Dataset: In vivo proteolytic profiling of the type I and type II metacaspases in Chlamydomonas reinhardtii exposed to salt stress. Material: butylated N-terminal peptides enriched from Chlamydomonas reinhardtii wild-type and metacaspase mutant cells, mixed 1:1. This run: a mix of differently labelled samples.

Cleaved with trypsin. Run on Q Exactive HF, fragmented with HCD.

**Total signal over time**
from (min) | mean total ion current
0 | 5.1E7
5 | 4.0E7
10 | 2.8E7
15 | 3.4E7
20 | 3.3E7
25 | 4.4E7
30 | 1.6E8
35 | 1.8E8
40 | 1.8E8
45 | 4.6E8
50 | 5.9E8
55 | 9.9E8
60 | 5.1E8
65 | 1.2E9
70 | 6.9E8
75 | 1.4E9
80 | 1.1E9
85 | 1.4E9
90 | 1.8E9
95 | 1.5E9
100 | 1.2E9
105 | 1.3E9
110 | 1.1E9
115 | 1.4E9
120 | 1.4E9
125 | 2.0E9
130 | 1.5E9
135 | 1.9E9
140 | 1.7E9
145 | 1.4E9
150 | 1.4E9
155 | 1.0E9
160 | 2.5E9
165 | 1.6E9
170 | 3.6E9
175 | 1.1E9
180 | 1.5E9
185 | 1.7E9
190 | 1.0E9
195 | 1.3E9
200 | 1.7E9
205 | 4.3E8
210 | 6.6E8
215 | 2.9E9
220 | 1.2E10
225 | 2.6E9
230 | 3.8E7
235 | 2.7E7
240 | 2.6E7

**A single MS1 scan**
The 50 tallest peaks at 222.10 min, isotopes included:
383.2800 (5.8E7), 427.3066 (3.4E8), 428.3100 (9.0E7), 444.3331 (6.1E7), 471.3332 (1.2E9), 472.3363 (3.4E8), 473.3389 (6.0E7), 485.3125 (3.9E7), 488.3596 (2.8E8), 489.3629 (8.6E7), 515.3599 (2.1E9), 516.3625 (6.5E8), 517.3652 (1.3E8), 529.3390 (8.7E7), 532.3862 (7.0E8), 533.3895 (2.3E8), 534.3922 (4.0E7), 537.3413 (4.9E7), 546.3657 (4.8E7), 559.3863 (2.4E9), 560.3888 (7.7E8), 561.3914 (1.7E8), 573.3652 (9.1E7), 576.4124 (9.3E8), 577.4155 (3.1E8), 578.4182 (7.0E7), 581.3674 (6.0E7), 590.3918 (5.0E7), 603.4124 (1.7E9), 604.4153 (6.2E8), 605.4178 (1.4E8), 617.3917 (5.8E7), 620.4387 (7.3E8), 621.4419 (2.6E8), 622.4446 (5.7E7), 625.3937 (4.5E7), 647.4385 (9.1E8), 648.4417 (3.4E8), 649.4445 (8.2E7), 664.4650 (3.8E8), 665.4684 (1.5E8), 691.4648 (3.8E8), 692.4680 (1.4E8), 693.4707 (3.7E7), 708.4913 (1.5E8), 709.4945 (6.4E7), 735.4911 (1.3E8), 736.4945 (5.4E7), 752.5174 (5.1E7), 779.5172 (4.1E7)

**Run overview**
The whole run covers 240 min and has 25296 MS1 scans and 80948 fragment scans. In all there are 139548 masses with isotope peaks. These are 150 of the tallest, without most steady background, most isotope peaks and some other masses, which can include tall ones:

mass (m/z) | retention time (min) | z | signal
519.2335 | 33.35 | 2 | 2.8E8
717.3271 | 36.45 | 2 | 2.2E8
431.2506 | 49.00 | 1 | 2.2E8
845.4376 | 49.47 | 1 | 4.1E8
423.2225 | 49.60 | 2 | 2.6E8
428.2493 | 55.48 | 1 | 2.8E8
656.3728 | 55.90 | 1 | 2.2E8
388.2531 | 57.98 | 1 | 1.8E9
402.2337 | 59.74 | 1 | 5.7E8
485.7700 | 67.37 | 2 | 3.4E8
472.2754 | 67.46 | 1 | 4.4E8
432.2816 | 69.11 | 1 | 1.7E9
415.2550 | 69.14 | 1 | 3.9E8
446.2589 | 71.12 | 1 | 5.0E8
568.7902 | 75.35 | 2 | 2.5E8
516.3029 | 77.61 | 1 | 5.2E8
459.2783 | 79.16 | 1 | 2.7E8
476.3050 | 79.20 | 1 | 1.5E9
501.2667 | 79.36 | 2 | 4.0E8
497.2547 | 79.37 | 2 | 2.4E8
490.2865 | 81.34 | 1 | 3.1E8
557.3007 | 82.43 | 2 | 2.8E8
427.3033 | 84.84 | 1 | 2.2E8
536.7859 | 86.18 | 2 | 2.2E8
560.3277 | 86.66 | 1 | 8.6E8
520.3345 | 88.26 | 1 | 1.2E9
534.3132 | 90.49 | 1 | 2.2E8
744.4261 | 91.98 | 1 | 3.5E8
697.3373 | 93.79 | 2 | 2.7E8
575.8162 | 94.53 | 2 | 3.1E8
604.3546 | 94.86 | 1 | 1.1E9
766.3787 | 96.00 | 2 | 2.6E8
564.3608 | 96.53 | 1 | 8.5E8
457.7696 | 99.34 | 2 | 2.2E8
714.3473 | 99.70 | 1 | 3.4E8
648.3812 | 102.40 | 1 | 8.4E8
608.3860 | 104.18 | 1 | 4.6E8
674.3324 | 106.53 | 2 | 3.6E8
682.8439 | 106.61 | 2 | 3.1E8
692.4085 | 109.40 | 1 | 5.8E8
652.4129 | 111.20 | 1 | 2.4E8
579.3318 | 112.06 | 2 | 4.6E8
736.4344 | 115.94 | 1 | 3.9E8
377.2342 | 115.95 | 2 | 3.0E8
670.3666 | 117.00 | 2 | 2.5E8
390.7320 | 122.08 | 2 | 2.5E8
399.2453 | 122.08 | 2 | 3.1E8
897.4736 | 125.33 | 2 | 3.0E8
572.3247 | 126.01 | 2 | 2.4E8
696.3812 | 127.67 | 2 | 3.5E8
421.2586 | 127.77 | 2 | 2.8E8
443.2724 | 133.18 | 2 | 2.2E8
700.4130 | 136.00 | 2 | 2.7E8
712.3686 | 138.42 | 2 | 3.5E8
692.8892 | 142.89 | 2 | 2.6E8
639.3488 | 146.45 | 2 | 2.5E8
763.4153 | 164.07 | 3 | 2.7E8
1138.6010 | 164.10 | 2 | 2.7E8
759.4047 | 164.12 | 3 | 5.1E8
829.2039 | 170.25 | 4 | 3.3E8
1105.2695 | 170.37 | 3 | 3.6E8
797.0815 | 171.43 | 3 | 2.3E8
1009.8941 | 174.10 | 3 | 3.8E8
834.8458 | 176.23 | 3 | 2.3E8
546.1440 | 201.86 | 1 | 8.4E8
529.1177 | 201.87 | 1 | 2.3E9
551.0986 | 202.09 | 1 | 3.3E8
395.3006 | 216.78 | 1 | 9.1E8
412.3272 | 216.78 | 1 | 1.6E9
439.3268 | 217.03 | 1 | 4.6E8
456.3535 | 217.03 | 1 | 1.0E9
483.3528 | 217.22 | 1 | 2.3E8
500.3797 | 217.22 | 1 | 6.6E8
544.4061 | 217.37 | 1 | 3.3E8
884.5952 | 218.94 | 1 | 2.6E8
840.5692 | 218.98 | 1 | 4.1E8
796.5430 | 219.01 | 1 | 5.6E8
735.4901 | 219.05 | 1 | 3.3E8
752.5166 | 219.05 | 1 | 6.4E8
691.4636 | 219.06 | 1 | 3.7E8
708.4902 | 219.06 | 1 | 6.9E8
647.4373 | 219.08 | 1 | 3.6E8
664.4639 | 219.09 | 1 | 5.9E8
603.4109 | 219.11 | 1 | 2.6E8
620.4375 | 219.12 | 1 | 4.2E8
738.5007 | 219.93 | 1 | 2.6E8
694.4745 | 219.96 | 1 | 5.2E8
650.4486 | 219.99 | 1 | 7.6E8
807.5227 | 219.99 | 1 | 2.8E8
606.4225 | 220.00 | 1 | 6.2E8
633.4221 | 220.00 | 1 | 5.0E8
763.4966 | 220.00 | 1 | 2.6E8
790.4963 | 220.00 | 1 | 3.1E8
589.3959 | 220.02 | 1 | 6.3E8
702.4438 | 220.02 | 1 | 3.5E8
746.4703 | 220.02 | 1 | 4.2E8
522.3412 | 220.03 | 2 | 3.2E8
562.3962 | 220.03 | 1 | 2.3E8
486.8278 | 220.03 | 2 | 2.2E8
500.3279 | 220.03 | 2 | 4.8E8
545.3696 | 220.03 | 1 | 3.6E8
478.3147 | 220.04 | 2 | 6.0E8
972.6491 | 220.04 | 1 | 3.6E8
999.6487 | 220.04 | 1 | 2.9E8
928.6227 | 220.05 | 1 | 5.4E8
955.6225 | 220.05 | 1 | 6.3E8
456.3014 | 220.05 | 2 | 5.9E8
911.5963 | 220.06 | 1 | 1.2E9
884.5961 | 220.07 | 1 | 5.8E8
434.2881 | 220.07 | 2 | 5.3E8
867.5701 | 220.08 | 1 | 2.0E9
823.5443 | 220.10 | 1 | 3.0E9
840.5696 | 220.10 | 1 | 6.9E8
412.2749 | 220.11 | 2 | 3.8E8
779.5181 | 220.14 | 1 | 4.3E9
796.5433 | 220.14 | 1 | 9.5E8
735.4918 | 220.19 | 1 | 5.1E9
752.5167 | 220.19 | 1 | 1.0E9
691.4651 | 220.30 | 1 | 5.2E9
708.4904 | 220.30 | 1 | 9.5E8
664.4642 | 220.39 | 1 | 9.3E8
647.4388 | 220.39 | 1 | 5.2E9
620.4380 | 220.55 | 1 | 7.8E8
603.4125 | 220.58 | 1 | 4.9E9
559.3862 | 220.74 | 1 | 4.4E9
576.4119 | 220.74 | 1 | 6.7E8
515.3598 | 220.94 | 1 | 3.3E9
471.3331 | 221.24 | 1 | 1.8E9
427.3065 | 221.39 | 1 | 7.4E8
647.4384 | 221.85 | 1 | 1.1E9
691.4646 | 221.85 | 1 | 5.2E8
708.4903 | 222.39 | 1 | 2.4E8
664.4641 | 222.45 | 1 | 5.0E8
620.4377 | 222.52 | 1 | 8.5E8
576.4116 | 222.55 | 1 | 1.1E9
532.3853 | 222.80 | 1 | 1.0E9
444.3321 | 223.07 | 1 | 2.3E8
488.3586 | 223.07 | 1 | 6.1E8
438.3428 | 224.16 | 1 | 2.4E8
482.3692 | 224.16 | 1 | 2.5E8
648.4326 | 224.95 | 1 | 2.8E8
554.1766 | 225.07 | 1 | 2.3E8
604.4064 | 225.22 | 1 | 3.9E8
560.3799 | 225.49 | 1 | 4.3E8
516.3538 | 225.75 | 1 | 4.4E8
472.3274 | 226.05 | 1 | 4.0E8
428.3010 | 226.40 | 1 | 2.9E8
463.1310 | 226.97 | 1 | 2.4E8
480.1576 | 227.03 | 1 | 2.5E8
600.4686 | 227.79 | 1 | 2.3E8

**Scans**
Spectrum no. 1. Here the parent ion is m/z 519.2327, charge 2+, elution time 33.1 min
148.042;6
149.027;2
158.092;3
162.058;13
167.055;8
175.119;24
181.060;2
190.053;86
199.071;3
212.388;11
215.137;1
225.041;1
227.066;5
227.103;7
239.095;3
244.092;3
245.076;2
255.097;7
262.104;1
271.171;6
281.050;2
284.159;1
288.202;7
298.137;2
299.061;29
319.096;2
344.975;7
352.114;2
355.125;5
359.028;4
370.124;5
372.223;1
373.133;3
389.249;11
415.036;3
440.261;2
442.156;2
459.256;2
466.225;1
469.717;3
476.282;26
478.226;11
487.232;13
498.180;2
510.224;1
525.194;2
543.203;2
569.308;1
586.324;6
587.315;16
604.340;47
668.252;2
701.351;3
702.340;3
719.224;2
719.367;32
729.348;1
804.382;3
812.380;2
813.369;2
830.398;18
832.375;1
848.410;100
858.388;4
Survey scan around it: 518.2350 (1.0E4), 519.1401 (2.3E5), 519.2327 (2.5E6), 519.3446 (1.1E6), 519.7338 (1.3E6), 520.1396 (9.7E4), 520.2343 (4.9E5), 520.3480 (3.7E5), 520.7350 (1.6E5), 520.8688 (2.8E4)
ID: (ac)-M(ox)EDQSTIR
Reliability: 99%
Protein: Gbp1p (GBP1, Q39568)
Fragment ions:
ion	m/z
y1-NH3	158.092
a1	162.058
y1	175.119
b1	190.053
int TI	215.137
int ED-H2O	227.066
int DQ	244.092
int ED	245.076
b2-CH4SO	255.097
y2	288.202
b2	319.096
int EDQ-H2O	355.125
b3-CH4SO	370.124
y3-NH3	372.223
int EDQ	373.133
y3	389.249
y4-NH3	459.256
y4	476.282
prec-CH4SO 2+	487.232
b4-CH4SO	498.180
prec-H2O 2+	510.224
y5-H2O	586.324
y5-NH3	587.315
y5	604.340
y6-H2O	701.351
y6-NH3	702.340
y6	719.367
y7-H2O	830.398
y7	848.410

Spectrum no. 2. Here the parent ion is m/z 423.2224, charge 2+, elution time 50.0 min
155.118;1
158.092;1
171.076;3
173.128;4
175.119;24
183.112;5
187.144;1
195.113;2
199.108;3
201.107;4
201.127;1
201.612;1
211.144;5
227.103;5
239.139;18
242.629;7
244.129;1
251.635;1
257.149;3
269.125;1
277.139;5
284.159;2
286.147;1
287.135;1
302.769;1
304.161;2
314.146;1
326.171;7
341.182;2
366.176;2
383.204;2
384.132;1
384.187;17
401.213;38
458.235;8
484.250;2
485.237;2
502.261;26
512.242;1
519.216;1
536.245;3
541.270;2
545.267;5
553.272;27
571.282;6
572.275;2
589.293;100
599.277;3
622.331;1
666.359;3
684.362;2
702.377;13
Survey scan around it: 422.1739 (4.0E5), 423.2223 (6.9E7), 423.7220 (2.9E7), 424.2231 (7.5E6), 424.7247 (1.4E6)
ID: (ac)-TISTPER
Reliability: 99%
Protein: Photosystem I P700 chlorophyll a apoprotein A1 (psaA, P12154)
Fragment ions:
ion	m/z
y1-NH3	158.092
y1	175.119
int TP	199.108
int PE	227.103
b2-H2O	239.139
y4-H2O 2+	242.629
y4 2+	251.635
b2	257.149
y2-H2O	286.147
y2-NH3	287.135
y2	304.161
b3-H2O	326.171
y3-H2O	383.204
y3-NH3	384.187
y3	401.213
y4-H2O	484.250
y4-NH3	485.237
y4	502.261
y5-H2O	571.282
y5	589.293
y6-H2O	684.362
y6	702.377

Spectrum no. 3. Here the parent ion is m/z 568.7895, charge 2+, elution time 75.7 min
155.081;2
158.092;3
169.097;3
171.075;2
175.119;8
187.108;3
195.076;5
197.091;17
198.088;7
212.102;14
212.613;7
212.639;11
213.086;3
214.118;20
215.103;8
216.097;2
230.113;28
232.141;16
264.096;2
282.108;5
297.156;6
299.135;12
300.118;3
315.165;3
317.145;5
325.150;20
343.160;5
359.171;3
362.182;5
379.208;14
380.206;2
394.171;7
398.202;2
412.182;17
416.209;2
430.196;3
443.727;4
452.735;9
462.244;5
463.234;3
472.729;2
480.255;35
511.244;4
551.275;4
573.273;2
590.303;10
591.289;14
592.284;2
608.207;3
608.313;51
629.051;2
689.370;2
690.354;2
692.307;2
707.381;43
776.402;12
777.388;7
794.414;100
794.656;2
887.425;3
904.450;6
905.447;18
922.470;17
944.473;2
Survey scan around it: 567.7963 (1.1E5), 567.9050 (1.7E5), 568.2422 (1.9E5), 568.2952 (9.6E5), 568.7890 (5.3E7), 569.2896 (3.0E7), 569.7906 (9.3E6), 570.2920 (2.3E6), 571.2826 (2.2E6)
ID: (ac)-ATQSVQTFGR
Reliability: 99%
Protein: Small ribosomal subunit protein uS9c (CHLRE_13g573351v5, A8HSU7)
Fragment ions:
ion	m/z
y1-NH3	158.092
y1	175.119
a2	187.108
b2-H2O	197.091
int QS-H2O	198.088
int TQ-H2O	212.102
b2	215.103
int QS	216.097
int TQ	230.113
y2	232.141
int TQS-H2O	299.135
a3	315.165
int TQS	317.145
b3-H2O	325.150
b3	343.160
y3-NH3	362.182
y3	379.208
b4-H2O	412.182
b4	430.196
y8-H2O 2+	452.735
y4-H2O	462.244
y4-NH3	463.234
y4	480.255
b5-H2O	511.244
y5-H2O	590.303
y5-NH3	591.289
y5	608.313
y6-H2O	689.370
y6-NH3	690.354
y6	707.381
y7-H2O	776.402
y7-NH3	777.388
y7	794.414
b8-H2O	887.425
y8-H2O	904.450
y8	922.470

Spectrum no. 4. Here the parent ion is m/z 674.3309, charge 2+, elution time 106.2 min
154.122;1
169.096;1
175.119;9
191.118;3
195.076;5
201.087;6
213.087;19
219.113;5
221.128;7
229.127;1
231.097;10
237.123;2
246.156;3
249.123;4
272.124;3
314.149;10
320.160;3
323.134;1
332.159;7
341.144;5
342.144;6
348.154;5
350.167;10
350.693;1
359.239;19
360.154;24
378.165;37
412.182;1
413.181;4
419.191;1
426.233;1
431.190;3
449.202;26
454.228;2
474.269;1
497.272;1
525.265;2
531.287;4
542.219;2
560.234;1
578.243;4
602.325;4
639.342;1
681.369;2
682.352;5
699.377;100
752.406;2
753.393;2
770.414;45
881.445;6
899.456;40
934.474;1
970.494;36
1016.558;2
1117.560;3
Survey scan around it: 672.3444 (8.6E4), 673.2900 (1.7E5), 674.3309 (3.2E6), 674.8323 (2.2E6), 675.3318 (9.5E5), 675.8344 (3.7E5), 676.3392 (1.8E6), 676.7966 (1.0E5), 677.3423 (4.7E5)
ID: (ac)-STFAEAPAGDLAR
Reliability: 99%
Protein: Cytochrome c (CYC1, P15451)
Fragment ions:
ion	m/z
int AP	169.096
y1	175.119
int FA-CO	191.118
int AE	201.087
b2-H2O	213.087
int FA	219.113
int TF-CO	221.128
y2-NH3	229.127
b2	231.097
y2	246.156
int TF	249.123
int AEA	272.124
int TFA	320.160
int PAGD	341.144
int FAE	348.154
a3	350.167
y3	359.239
b3-H2O	360.154
b3	378.165
int FAEA	419.191
b4-H2O	431.190
b4	449.202
int PAGDL	454.228
y4	474.269
int PAGDLA	525.265
y5	531.287
b5-H2O	560.234
b5	578.243
y6	602.325
y7-H2O	681.369
y7-NH3	682.352
y7	699.377
y8-H2O	752.406
y8-NH3	753.393
y8	770.414
y9-H2O	881.445
y9	899.456
y10	970.494
y11	1117.560

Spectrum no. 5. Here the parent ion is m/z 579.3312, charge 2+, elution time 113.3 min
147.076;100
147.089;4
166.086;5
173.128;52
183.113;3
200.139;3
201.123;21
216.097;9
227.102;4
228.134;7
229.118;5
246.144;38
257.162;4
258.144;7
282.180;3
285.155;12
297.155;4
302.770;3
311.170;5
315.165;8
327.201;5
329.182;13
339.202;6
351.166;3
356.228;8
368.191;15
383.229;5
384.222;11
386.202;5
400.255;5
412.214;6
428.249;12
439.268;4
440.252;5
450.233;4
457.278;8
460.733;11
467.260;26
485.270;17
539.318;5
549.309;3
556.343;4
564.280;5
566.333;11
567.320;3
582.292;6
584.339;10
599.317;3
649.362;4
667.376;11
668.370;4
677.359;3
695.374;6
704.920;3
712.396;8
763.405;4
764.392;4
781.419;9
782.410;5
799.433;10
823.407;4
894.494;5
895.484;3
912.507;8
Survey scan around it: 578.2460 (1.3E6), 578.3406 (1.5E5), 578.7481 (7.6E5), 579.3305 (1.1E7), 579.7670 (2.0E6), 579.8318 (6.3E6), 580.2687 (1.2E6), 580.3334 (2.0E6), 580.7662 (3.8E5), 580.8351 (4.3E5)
ID: TVGAGVVTNIVQ
Reliability: 99%
Protein: Elongation factor Tu, chloroplastic (tufA, P17746)
Fragment ions:
ion	m/z
y1	147.076
a2	173.128
b2-H2O	183.113
b2	201.123
int TN	216.097
y2-H2O	228.134
y2-NH3	229.118
y2	246.144
b3	258.144
int VGAG	285.155
int VTN-H2O	297.155
b4-H2O	311.170
int VTN	315.165
int NIV	327.201
b4	329.182
b5-H2O	368.191
b5	386.202
int VTNI	428.249
a6	457.278
b6-H2O	467.260
b6	485.270
a7	556.343
b7-H2O	566.333
b7	584.339
b8-H2O	667.376
b9-H2O	781.419
b9-NH3	782.410
b9	799.433
b10-NH3	895.484
b10	912.507

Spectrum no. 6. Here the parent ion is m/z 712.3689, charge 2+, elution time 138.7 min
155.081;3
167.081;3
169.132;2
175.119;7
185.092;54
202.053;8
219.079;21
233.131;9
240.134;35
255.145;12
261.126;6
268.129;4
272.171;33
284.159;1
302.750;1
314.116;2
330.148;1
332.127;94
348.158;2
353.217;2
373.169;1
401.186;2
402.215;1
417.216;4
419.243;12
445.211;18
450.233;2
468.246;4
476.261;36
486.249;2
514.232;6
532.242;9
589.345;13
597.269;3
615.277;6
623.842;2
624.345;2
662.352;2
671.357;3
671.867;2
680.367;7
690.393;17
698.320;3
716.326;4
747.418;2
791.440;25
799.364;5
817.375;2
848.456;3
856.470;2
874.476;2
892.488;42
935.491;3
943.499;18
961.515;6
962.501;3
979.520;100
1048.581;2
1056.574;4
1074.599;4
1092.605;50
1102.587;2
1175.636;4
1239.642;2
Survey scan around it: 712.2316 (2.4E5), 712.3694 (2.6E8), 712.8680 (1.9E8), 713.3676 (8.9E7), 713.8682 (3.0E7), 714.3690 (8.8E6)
ID: (ac)-AAM(ox)LSTTTIGFPR
Reliability: 99%
Protein: 5-methyltetrahydropteroyltriglutamate--homocysteine S-methyltransferase (CHLRE_03g180750v5, A8JH37)
Fragment ions:
ion	m/z
b2-H2O	167.081
y1	175.119
b2	185.092
int AM(ox)	219.079
int M(ox)L-CO	233.131
y2-NH3	255.145
int M(ox)L	261.126
b3-CH4SO	268.129
y2	272.171
b3-H2O	314.116
int M(ox)LS-H2O	330.148
b3	332.127
int M(ox)LS	348.158
y3-NH3	402.215
a4	417.216
y3	419.243
b4	445.211
b5-CH4SO	468.246
y4	476.261
b5-H2O	514.232
b5	532.242
y5	589.345
b6-H2O	615.277
prec-CH4SO 2+	680.367
y6	690.393
b7-H2O	716.326
y7	791.440
b8-H2O	817.375
y8-H2O	874.476
y8	892.488
y9-H2O	961.515
y9-NH3	962.501
y9	979.520
y10-H2O	1074.599
y10	1092.605
y11-CH4SO	1175.636
y11	1239.642

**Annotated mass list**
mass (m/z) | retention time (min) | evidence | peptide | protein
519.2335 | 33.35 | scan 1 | (ac)-M(ox)EDQSTIR | GBP1
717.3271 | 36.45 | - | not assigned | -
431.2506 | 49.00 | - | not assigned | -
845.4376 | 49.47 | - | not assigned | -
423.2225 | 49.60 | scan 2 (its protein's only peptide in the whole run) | (ac)-TISTPER | psaA (rests on one peptide)
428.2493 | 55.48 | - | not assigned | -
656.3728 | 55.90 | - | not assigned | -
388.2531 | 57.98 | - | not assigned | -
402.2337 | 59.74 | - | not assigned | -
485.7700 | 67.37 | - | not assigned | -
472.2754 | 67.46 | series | probably a PEG-type polymer or detergent, one of a series 44.026 Da apart in neutral mass | -
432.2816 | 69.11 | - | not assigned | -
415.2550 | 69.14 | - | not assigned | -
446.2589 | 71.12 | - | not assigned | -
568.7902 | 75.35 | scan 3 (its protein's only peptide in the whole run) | (ac)-ATQSVQTFGR | Small ribosomal subunit protein uS9c (A8HSU7) (rests on one peptide)
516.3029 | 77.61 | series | probably a PEG-type polymer or detergent, one of a series 44.026 Da apart in neutral mass | -
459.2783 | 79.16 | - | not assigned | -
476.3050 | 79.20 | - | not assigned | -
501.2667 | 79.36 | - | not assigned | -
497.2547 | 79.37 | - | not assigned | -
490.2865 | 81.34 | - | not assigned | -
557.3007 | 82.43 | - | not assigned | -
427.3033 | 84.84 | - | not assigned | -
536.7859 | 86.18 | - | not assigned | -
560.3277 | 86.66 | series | probably a PEG-type polymer or detergent, one of a series 44.026 Da apart in neutral mass | -
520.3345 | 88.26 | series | probably a PEG-type polymer or detergent, one of a series 44.026 Da apart in neutral mass | -
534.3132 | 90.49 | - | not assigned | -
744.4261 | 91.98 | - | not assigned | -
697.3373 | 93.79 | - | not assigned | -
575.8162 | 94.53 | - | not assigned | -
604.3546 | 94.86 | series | probably a PEG-type polymer or detergent, one of a series 44.026 Da apart in neutral mass | -
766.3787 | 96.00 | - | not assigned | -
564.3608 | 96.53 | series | probably a PEG-type polymer or detergent, one of a series 44.026 Da apart in neutral mass | -
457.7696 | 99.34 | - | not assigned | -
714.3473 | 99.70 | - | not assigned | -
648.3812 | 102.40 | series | probably a PEG-type polymer or detergent, one of a series 44.026 Da apart in neutral mass | -
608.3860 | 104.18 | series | probably a PEG-type polymer or detergent, one of a series 44.026 Da apart in neutral mass | -
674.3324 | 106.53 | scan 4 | (ac)-STFAEAPAGDLAR | CYC1
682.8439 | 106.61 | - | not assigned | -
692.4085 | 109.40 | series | probably a PEG-type polymer or detergent, one of a series 44.026 Da apart in neutral mass | -
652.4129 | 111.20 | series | probably a PEG-type polymer or detergent, one of a series 44.026 Da apart in neutral mass | -
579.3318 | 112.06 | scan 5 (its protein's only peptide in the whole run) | TVGAGVVTNIVQ | tufA (rests on one peptide)
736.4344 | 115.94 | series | probably a PEG-type polymer or detergent, one of a series 44.026 Da apart in neutral mass | -
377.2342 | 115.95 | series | probably a PEG-type polymer or detergent, one of a series 44.026 Da apart in neutral mass | -
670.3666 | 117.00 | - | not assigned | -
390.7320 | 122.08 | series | probably a PEG-type polymer or detergent, one of a series 44.026 Da apart in neutral mass | -
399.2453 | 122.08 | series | probably a PEG-type polymer or detergent, one of a series 44.026 Da apart in neutral mass | -
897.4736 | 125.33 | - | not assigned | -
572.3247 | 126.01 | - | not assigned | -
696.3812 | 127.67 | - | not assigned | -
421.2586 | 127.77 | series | probably a PEG-type polymer or detergent, one of a series 44.026 Da apart in neutral mass | -
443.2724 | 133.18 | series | probably a PEG-type polymer or detergent, one of a series 44.026 Da apart in neutral mass | -
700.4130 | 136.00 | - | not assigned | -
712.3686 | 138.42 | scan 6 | (ac)-AAM(ox)LSTTTIGFPR | 5-methyltetrahydropteroyltriglutamate--homocysteine S-methyltransferase (A8JH37)
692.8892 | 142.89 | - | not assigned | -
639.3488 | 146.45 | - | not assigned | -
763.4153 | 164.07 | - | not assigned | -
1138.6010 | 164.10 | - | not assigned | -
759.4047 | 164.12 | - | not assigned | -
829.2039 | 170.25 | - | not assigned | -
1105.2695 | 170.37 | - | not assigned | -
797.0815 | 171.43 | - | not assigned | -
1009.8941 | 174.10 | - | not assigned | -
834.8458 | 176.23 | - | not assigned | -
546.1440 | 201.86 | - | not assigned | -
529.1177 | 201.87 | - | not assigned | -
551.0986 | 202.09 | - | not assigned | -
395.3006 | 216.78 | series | probably a PEG-type polymer or detergent, one of a series 44.026 Da apart in neutral mass | -
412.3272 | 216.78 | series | probably a PEG-type polymer or detergent, one of a series 44.026 Da apart in neutral mass | -
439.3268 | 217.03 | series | probably a PEG-type polymer or detergent, one of a series 44.026 Da apart in neutral mass | -
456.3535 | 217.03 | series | probably a PEG-type polymer or detergent, one of a series 44.026 Da apart in neutral mass | -
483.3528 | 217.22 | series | probably a PEG-type polymer or detergent, one of a series 44.026 Da apart in neutral mass | -
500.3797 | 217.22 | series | probably a PEG-type polymer or detergent, one of a series 44.026 Da apart in neutral mass | -
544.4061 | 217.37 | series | probably a PEG-type polymer or detergent, one of a series 44.026 Da apart in neutral mass | -
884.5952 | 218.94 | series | probably a PEG-type polymer or detergent, one of a series 44.026 Da apart in neutral mass | -
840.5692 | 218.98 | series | probably a PEG-type polymer or detergent, one of a series 44.026 Da apart in neutral mass | -
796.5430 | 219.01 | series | probably a PEG-type polymer or detergent, one of a series 44.026 Da apart in neutral mass | -
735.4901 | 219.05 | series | probably a PEG-type polymer or detergent, one of a series 44.026 Da apart in neutral mass | -
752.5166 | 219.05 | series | probably a PEG-type polymer or detergent, one of a series 44.026 Da apart in neutral mass | -
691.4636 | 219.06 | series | probably a PEG-type polymer or detergent, one of a series 44.026 Da apart in neutral mass | -
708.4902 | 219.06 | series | probably a PEG-type polymer or detergent, one of a series 44.026 Da apart in neutral mass | -
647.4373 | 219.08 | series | probably a PEG-type polymer or detergent, one of a series 44.026 Da apart in neutral mass | -
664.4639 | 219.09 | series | probably a PEG-type polymer or detergent, one of a series 44.026 Da apart in neutral mass | -
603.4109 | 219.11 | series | probably a PEG-type polymer or detergent, one of a series 44.026 Da apart in neutral mass | -
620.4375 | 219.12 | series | probably a PEG-type polymer or detergent, one of a series 44.026 Da apart in neutral mass | -
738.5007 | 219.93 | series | probably a PEG-type polymer or detergent, one of a series 44.026 Da apart in neutral mass | -
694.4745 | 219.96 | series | probably a PEG-type polymer or detergent, one of a series 44.026 Da apart in neutral mass | -
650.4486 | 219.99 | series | probably a PEG-type polymer or detergent, one of a series 44.026 Da apart in neutral mass | -
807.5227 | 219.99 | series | probably a PEG-type polymer or detergent, one of a series 44.026 Da apart in neutral mass | -
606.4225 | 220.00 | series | probably a PEG-type polymer or detergent, one of a series 44.026 Da apart in neutral mass | -
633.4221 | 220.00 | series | probably a PEG-type polymer or detergent, one of a series 44.026 Da apart in neutral mass | -
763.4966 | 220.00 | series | probably a PEG-type polymer or detergent, one of a series 44.026 Da apart in neutral mass | -
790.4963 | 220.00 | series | probably a PEG-type polymer or detergent, one of a series 44.026 Da apart in neutral mass | -
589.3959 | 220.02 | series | probably a PEG-type polymer or detergent, one of a series 44.026 Da apart in neutral mass | -
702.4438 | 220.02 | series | probably a PEG-type polymer or detergent, one of a series 44.026 Da apart in neutral mass | -
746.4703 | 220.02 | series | probably a PEG-type polymer or detergent, one of a series 44.026 Da apart in neutral mass | -
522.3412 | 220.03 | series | probably a PEG-type polymer or detergent, one of a series 44.026 Da apart in neutral mass | -
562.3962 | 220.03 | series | probably a PEG-type polymer or detergent, one of a series 44.026 Da apart in neutral mass | -
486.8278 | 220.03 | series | probably a PEG-type polymer or detergent, one of a series 44.026 Da apart in neutral mass | -
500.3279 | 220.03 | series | probably a PEG-type polymer or detergent, one of a series 44.026 Da apart in neutral mass | -
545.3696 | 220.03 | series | probably a PEG-type polymer or detergent, one of a series 44.026 Da apart in neutral mass | -
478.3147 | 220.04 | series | probably a PEG-type polymer or detergent, one of a series 44.026 Da apart in neutral mass | -
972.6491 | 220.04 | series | probably a PEG-type polymer or detergent, one of a series 44.026 Da apart in neutral mass | -
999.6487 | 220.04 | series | probably a PEG-type polymer or detergent, one of a series 44.026 Da apart in neutral mass | -
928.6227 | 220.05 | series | probably a PEG-type polymer or detergent, one of a series 44.026 Da apart in neutral mass | -
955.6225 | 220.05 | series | probably a PEG-type polymer or detergent, one of a series 44.026 Da apart in neutral mass | -
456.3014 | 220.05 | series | probably a PEG-type polymer or detergent, one of a series 44.026 Da apart in neutral mass | -
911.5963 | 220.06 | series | probably a PEG-type polymer or detergent, one of a series 44.026 Da apart in neutral mass | -
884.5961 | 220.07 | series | probably a PEG-type polymer or detergent, one of a series 44.026 Da apart in neutral mass | -
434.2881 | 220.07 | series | probably a PEG-type polymer or detergent, one of a series 44.026 Da apart in neutral mass | -
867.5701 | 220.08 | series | probably a PEG-type polymer or detergent, one of a series 44.026 Da apart in neutral mass | -
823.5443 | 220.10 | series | probably a PEG-type polymer or detergent, one of a series 44.026 Da apart in neutral mass | -
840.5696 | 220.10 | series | probably a PEG-type polymer or detergent, one of a series 44.026 Da apart in neutral mass | -
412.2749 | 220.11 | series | probably a PEG-type polymer or detergent, one of a series 44.026 Da apart in neutral mass | -
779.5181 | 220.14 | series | probably a PEG-type polymer or detergent, one of a series 44.026 Da apart in neutral mass | -
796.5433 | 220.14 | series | probably a PEG-type polymer or detergent, one of a series 44.026 Da apart in neutral mass | -
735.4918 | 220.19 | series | probably a PEG-type polymer or detergent, one of a series 44.026 Da apart in neutral mass | -
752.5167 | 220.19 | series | probably a PEG-type polymer or detergent, one of a series 44.026 Da apart in neutral mass | -
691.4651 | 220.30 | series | probably a PEG-type polymer or detergent, one of a series 44.026 Da apart in neutral mass | -
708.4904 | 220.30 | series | probably a PEG-type polymer or detergent, one of a series 44.026 Da apart in neutral mass | -
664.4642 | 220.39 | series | probably a PEG-type polymer or detergent, one of a series 44.026 Da apart in neutral mass | -
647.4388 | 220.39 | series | probably a PEG-type polymer or detergent, one of a series 44.026 Da apart in neutral mass | -
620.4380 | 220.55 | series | probably a PEG-type polymer or detergent, one of a series 44.026 Da apart in neutral mass | -
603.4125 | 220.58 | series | probably a PEG-type polymer or detergent, one of a series 44.026 Da apart in neutral mass | -
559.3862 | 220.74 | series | probably a PEG-type polymer or detergent, one of a series 44.026 Da apart in neutral mass | -
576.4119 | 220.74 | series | probably a PEG-type polymer or detergent, one of a series 44.026 Da apart in neutral mass | -
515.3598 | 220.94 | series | probably a PEG-type polymer or detergent, one of a series 44.026 Da apart in neutral mass | -
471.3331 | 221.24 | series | probably a PEG-type polymer or detergent, one of a series 44.026 Da apart in neutral mass | -
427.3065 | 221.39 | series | probably a PEG-type polymer or detergent, one of a series 44.026 Da apart in neutral mass | -
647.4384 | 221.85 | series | probably a PEG-type polymer or detergent, one of a series 44.026 Da apart in neutral mass | -
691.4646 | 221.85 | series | probably a PEG-type polymer or detergent, one of a series 44.026 Da apart in neutral mass | -
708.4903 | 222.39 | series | probably a PEG-type polymer or detergent, one of a series 44.026 Da apart in neutral mass | -
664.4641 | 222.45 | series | probably a PEG-type polymer or detergent, one of a series 44.026 Da apart in neutral mass | -
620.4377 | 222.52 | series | probably a PEG-type polymer or detergent, one of a series 44.026 Da apart in neutral mass | -
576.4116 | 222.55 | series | probably a PEG-type polymer or detergent, one of a series 44.026 Da apart in neutral mass | -
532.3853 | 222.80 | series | probably a PEG-type polymer or detergent, one of a series 44.026 Da apart in neutral mass | -
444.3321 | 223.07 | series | probably a PEG-type polymer or detergent, one of a series 44.026 Da apart in neutral mass | -
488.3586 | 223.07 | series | probably a PEG-type polymer or detergent, one of a series 44.026 Da apart in neutral mass | -
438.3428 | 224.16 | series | probably a PEG-type polymer or detergent, one of a series 44.026 Da apart in neutral mass | -
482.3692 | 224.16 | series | probably a PEG-type polymer or detergent, one of a series 44.026 Da apart in neutral mass | -
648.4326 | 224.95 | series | probably a PEG-type polymer or detergent, one of a series 44.026 Da apart in neutral mass | -
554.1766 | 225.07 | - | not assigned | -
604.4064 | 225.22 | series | probably a PEG-type polymer or detergent, one of a series 44.026 Da apart in neutral mass | -
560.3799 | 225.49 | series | probably a PEG-type polymer or detergent, one of a series 44.026 Da apart in neutral mass | -
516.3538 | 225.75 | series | probably a PEG-type polymer or detergent, one of a series 44.026 Da apart in neutral mass | -
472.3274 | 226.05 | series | probably a PEG-type polymer or detergent, one of a series 44.026 Da apart in neutral mass | -
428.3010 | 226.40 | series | probably a PEG-type polymer or detergent, one of a series 44.026 Da apart in neutral mass | -
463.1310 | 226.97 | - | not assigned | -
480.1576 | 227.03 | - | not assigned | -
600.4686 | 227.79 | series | probably a PEG-type polymer or detergent, one of a series 44.026 Da apart in neutral mass | -

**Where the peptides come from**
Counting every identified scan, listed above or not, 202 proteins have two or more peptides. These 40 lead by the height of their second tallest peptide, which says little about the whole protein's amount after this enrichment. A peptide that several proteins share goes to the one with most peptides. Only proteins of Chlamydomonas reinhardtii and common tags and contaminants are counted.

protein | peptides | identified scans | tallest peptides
Methyltransferase (CHLRE_12g500500v5, A0A2K3D3B1) | 2 | 7 | 1.2E8 4.3E7
Oxygen-evolving enhancer protein 2, chloroplastic (PSBP, P11471) | 4 | 8 | 2.0E7 1.8E7 1.5E6
Flagellar associated protein (CHLRE_02g081050v5, A0A2K3E0J7) | 2 | 7 | 2.7E7 1.4E7
Aspartate aminotransferase (CHLRE_09g387726v5, A8J129) | 2 | 4 | 1.5E7 1.0E7
5-methyltetrahydropteroyltriglutamate--homocysteine S-methyltransferase (CHLRE_03g180750v5, A8JH37) | 5 | 18 | 3.5E8 9.6E6 2.8E6
Thiamine thiazole synthase, chloroplastic (THI1, A8J9T5) | 4 | 46 | 7.6E7 8.7E6 1.7E6
Uncharacterized protein (CHLRE_07g321400v5, A0A2K3DJ22) | 2 | 2 | 7.7E7 8.5E6
Uncharacterized protein (CHLRE_07g344900v5, A0A2K3DKV6) | 3 | 6 | 8.9E6 7.5E6 4.9E6
Uncharacterized protein (CHLRE_17g734500v5, A8IW47) | 3 | 8 | 7.6E7 6.9E6 1.8E5
Small ribosomal subunit protein eS19 (CHLRE_02g106600v5, A8I403) | 2 | 3 | 7.3E6 5.8E6
40S ribosomal protein S7 (CHLRE_12g498900v5, A8JGI9) | 2 | 4 | 1.1E7 5.0E6
tRNA ligase phosphodiesterase domain-containing protein (CHLRE_07g352800v5, A0A2K3DLH3) | 3 | 10 | 5.1E6 4.2E6 9.3E5
Uncharacterized protein (CHLRE_16g685573v5, A8JBB0) | 2 | 2 | 1.5E7 4.0E6
Uncharacterized protein (CHLRE_09g400050v5, A0A2K3DCX4) | 5 | 8 | 4.3E6 3.8E6 2.7E6
threonine--tRNA ligase (CHLRE_06g273300v5, A0A2K3DNH7) | 2 | 5 | 2.2E7 3.7E6
Protein kinase domain-containing protein (CHLRE_10g457700v5, A0A2K3DBM5) | 3 | 4 | 3.7E7 3.6E6 6.4E5
RRM domain-containing protein (CHLRE_10g462250v5, A0A2K3DBZ4) | 2 | 9 | 1.3E7 3.5E6
Uncharacterized protein (CHLRE_06g270750v5, A0A2K3DND3) | 2 | 2 | 5.3E6 3.5E6
C2H2-type domain-containing protein (CHLRE_03g152150v5, A8J2L0) | 2 | 5 | 2.2E7 3.1E6
assimilatory sulfite reductase (ferredoxin) (CHLRE_16g693202v5, A0A2K3CSG3) | 2 | 4 | 4.1E7 3.1E6
Syntaxin 6 (CHLRE_06g290100v5, Q8S4W5) | 2 | 6 | 4.2E6 3.0E6
Elongation factor 3 (CHLRE_04g222700v5, A8ISZ1) | 2 | 12 | 8.2E7 2.9E6
Uncharacterized protein (CHLRE_06g278255v5, A0A2K3DPC8) | 3 | 3 | 4.9E6 2.9E6 1.7E6
Uncharacterized protein (CHLRE_01g026600v5, A8HQ77) | 2 | 3 | 6.6E7 2.4E6
FACT complex subunit SSRP1 (CHLRE_01g029450v5, A0A2K3E6M5) | 2 | 3 | 5.0E6 2.3E6
Uncharacterized protein (CHLRE_07g331750v5, A8IGZ3) | 2 | 3 | 2.2E7 2.1E6
Photosystem I reaction center subunit IV, chloroplastic (PSAE, P12352) | 7 | 14 | 5.6E6 2.0E6 1.6E6
Large ribosomal subunit protein eL22 (CHLRE_07g357850v5, A8JI94) | 3 | 10 | 1.9E8 2.0E6 1.4E6
Gbp1p (GBP1, Q39568) | 2 | 4 | 2.8E8 2.0E6
Coenzyme Q-binding protein COQ10 START domain-containing protein (CHLRE_09g400627v5, A0A2K3DEZ2) | 3 | 10 | 3.3E6 1.9E6 6.9E5
Uncharacterized protein (CHLRE_05g248100v5, A0A2K3DS08) | 2 | 7 | 4.0E6 1.8E6
ATP synthase subunit beta, chloroplastic (atpB, P06541) | 2 | 6 | 2.5E6 1.8E6
Vacuolar proton pump subunit B (CHLRE_02g076350v5, A8IA45) | 2 | 6 | 4.7E7 1.6E6
GrpE protein homolog (CHLRE_14g632000v5, A0A2K3CYR7) | 6 | 16 | 5.1E6 1.5E6 1.2E6
Oxygen-evolving enhancer protein 3, chloroplastic (PSBQ, P12852) | 4 | 8 | 1.6E6 1.5E6 1.1E6
Uncharacterized protein (CHLRE_06g250100v5, A8HYV3) | 2 | 6 | 6.6E6 1.5E6
TUG ubiquitin-like domain-containing protein (CHLRE_10g443650v5, A0A2K3DAN0) | 2 | 6 | 1.5E6 1.4E6
Inner membrane ALBINO3-like protein 1, chloroplastic (ALB3.1, Q8S339) | 2 | 5 | 2.0E6 1.4E6
starch synthase (CHLRE_06g282000v5, A0A2K3DPQ2) | 3 | 4 | 3.8E6 1.3E6 9.5E5
Ubiquitin carboxyl-terminal hydrolase (CHLRE_02g080350v5, A0A2K3E0J5) | 2 | 4 | 1.0E7 1.3E6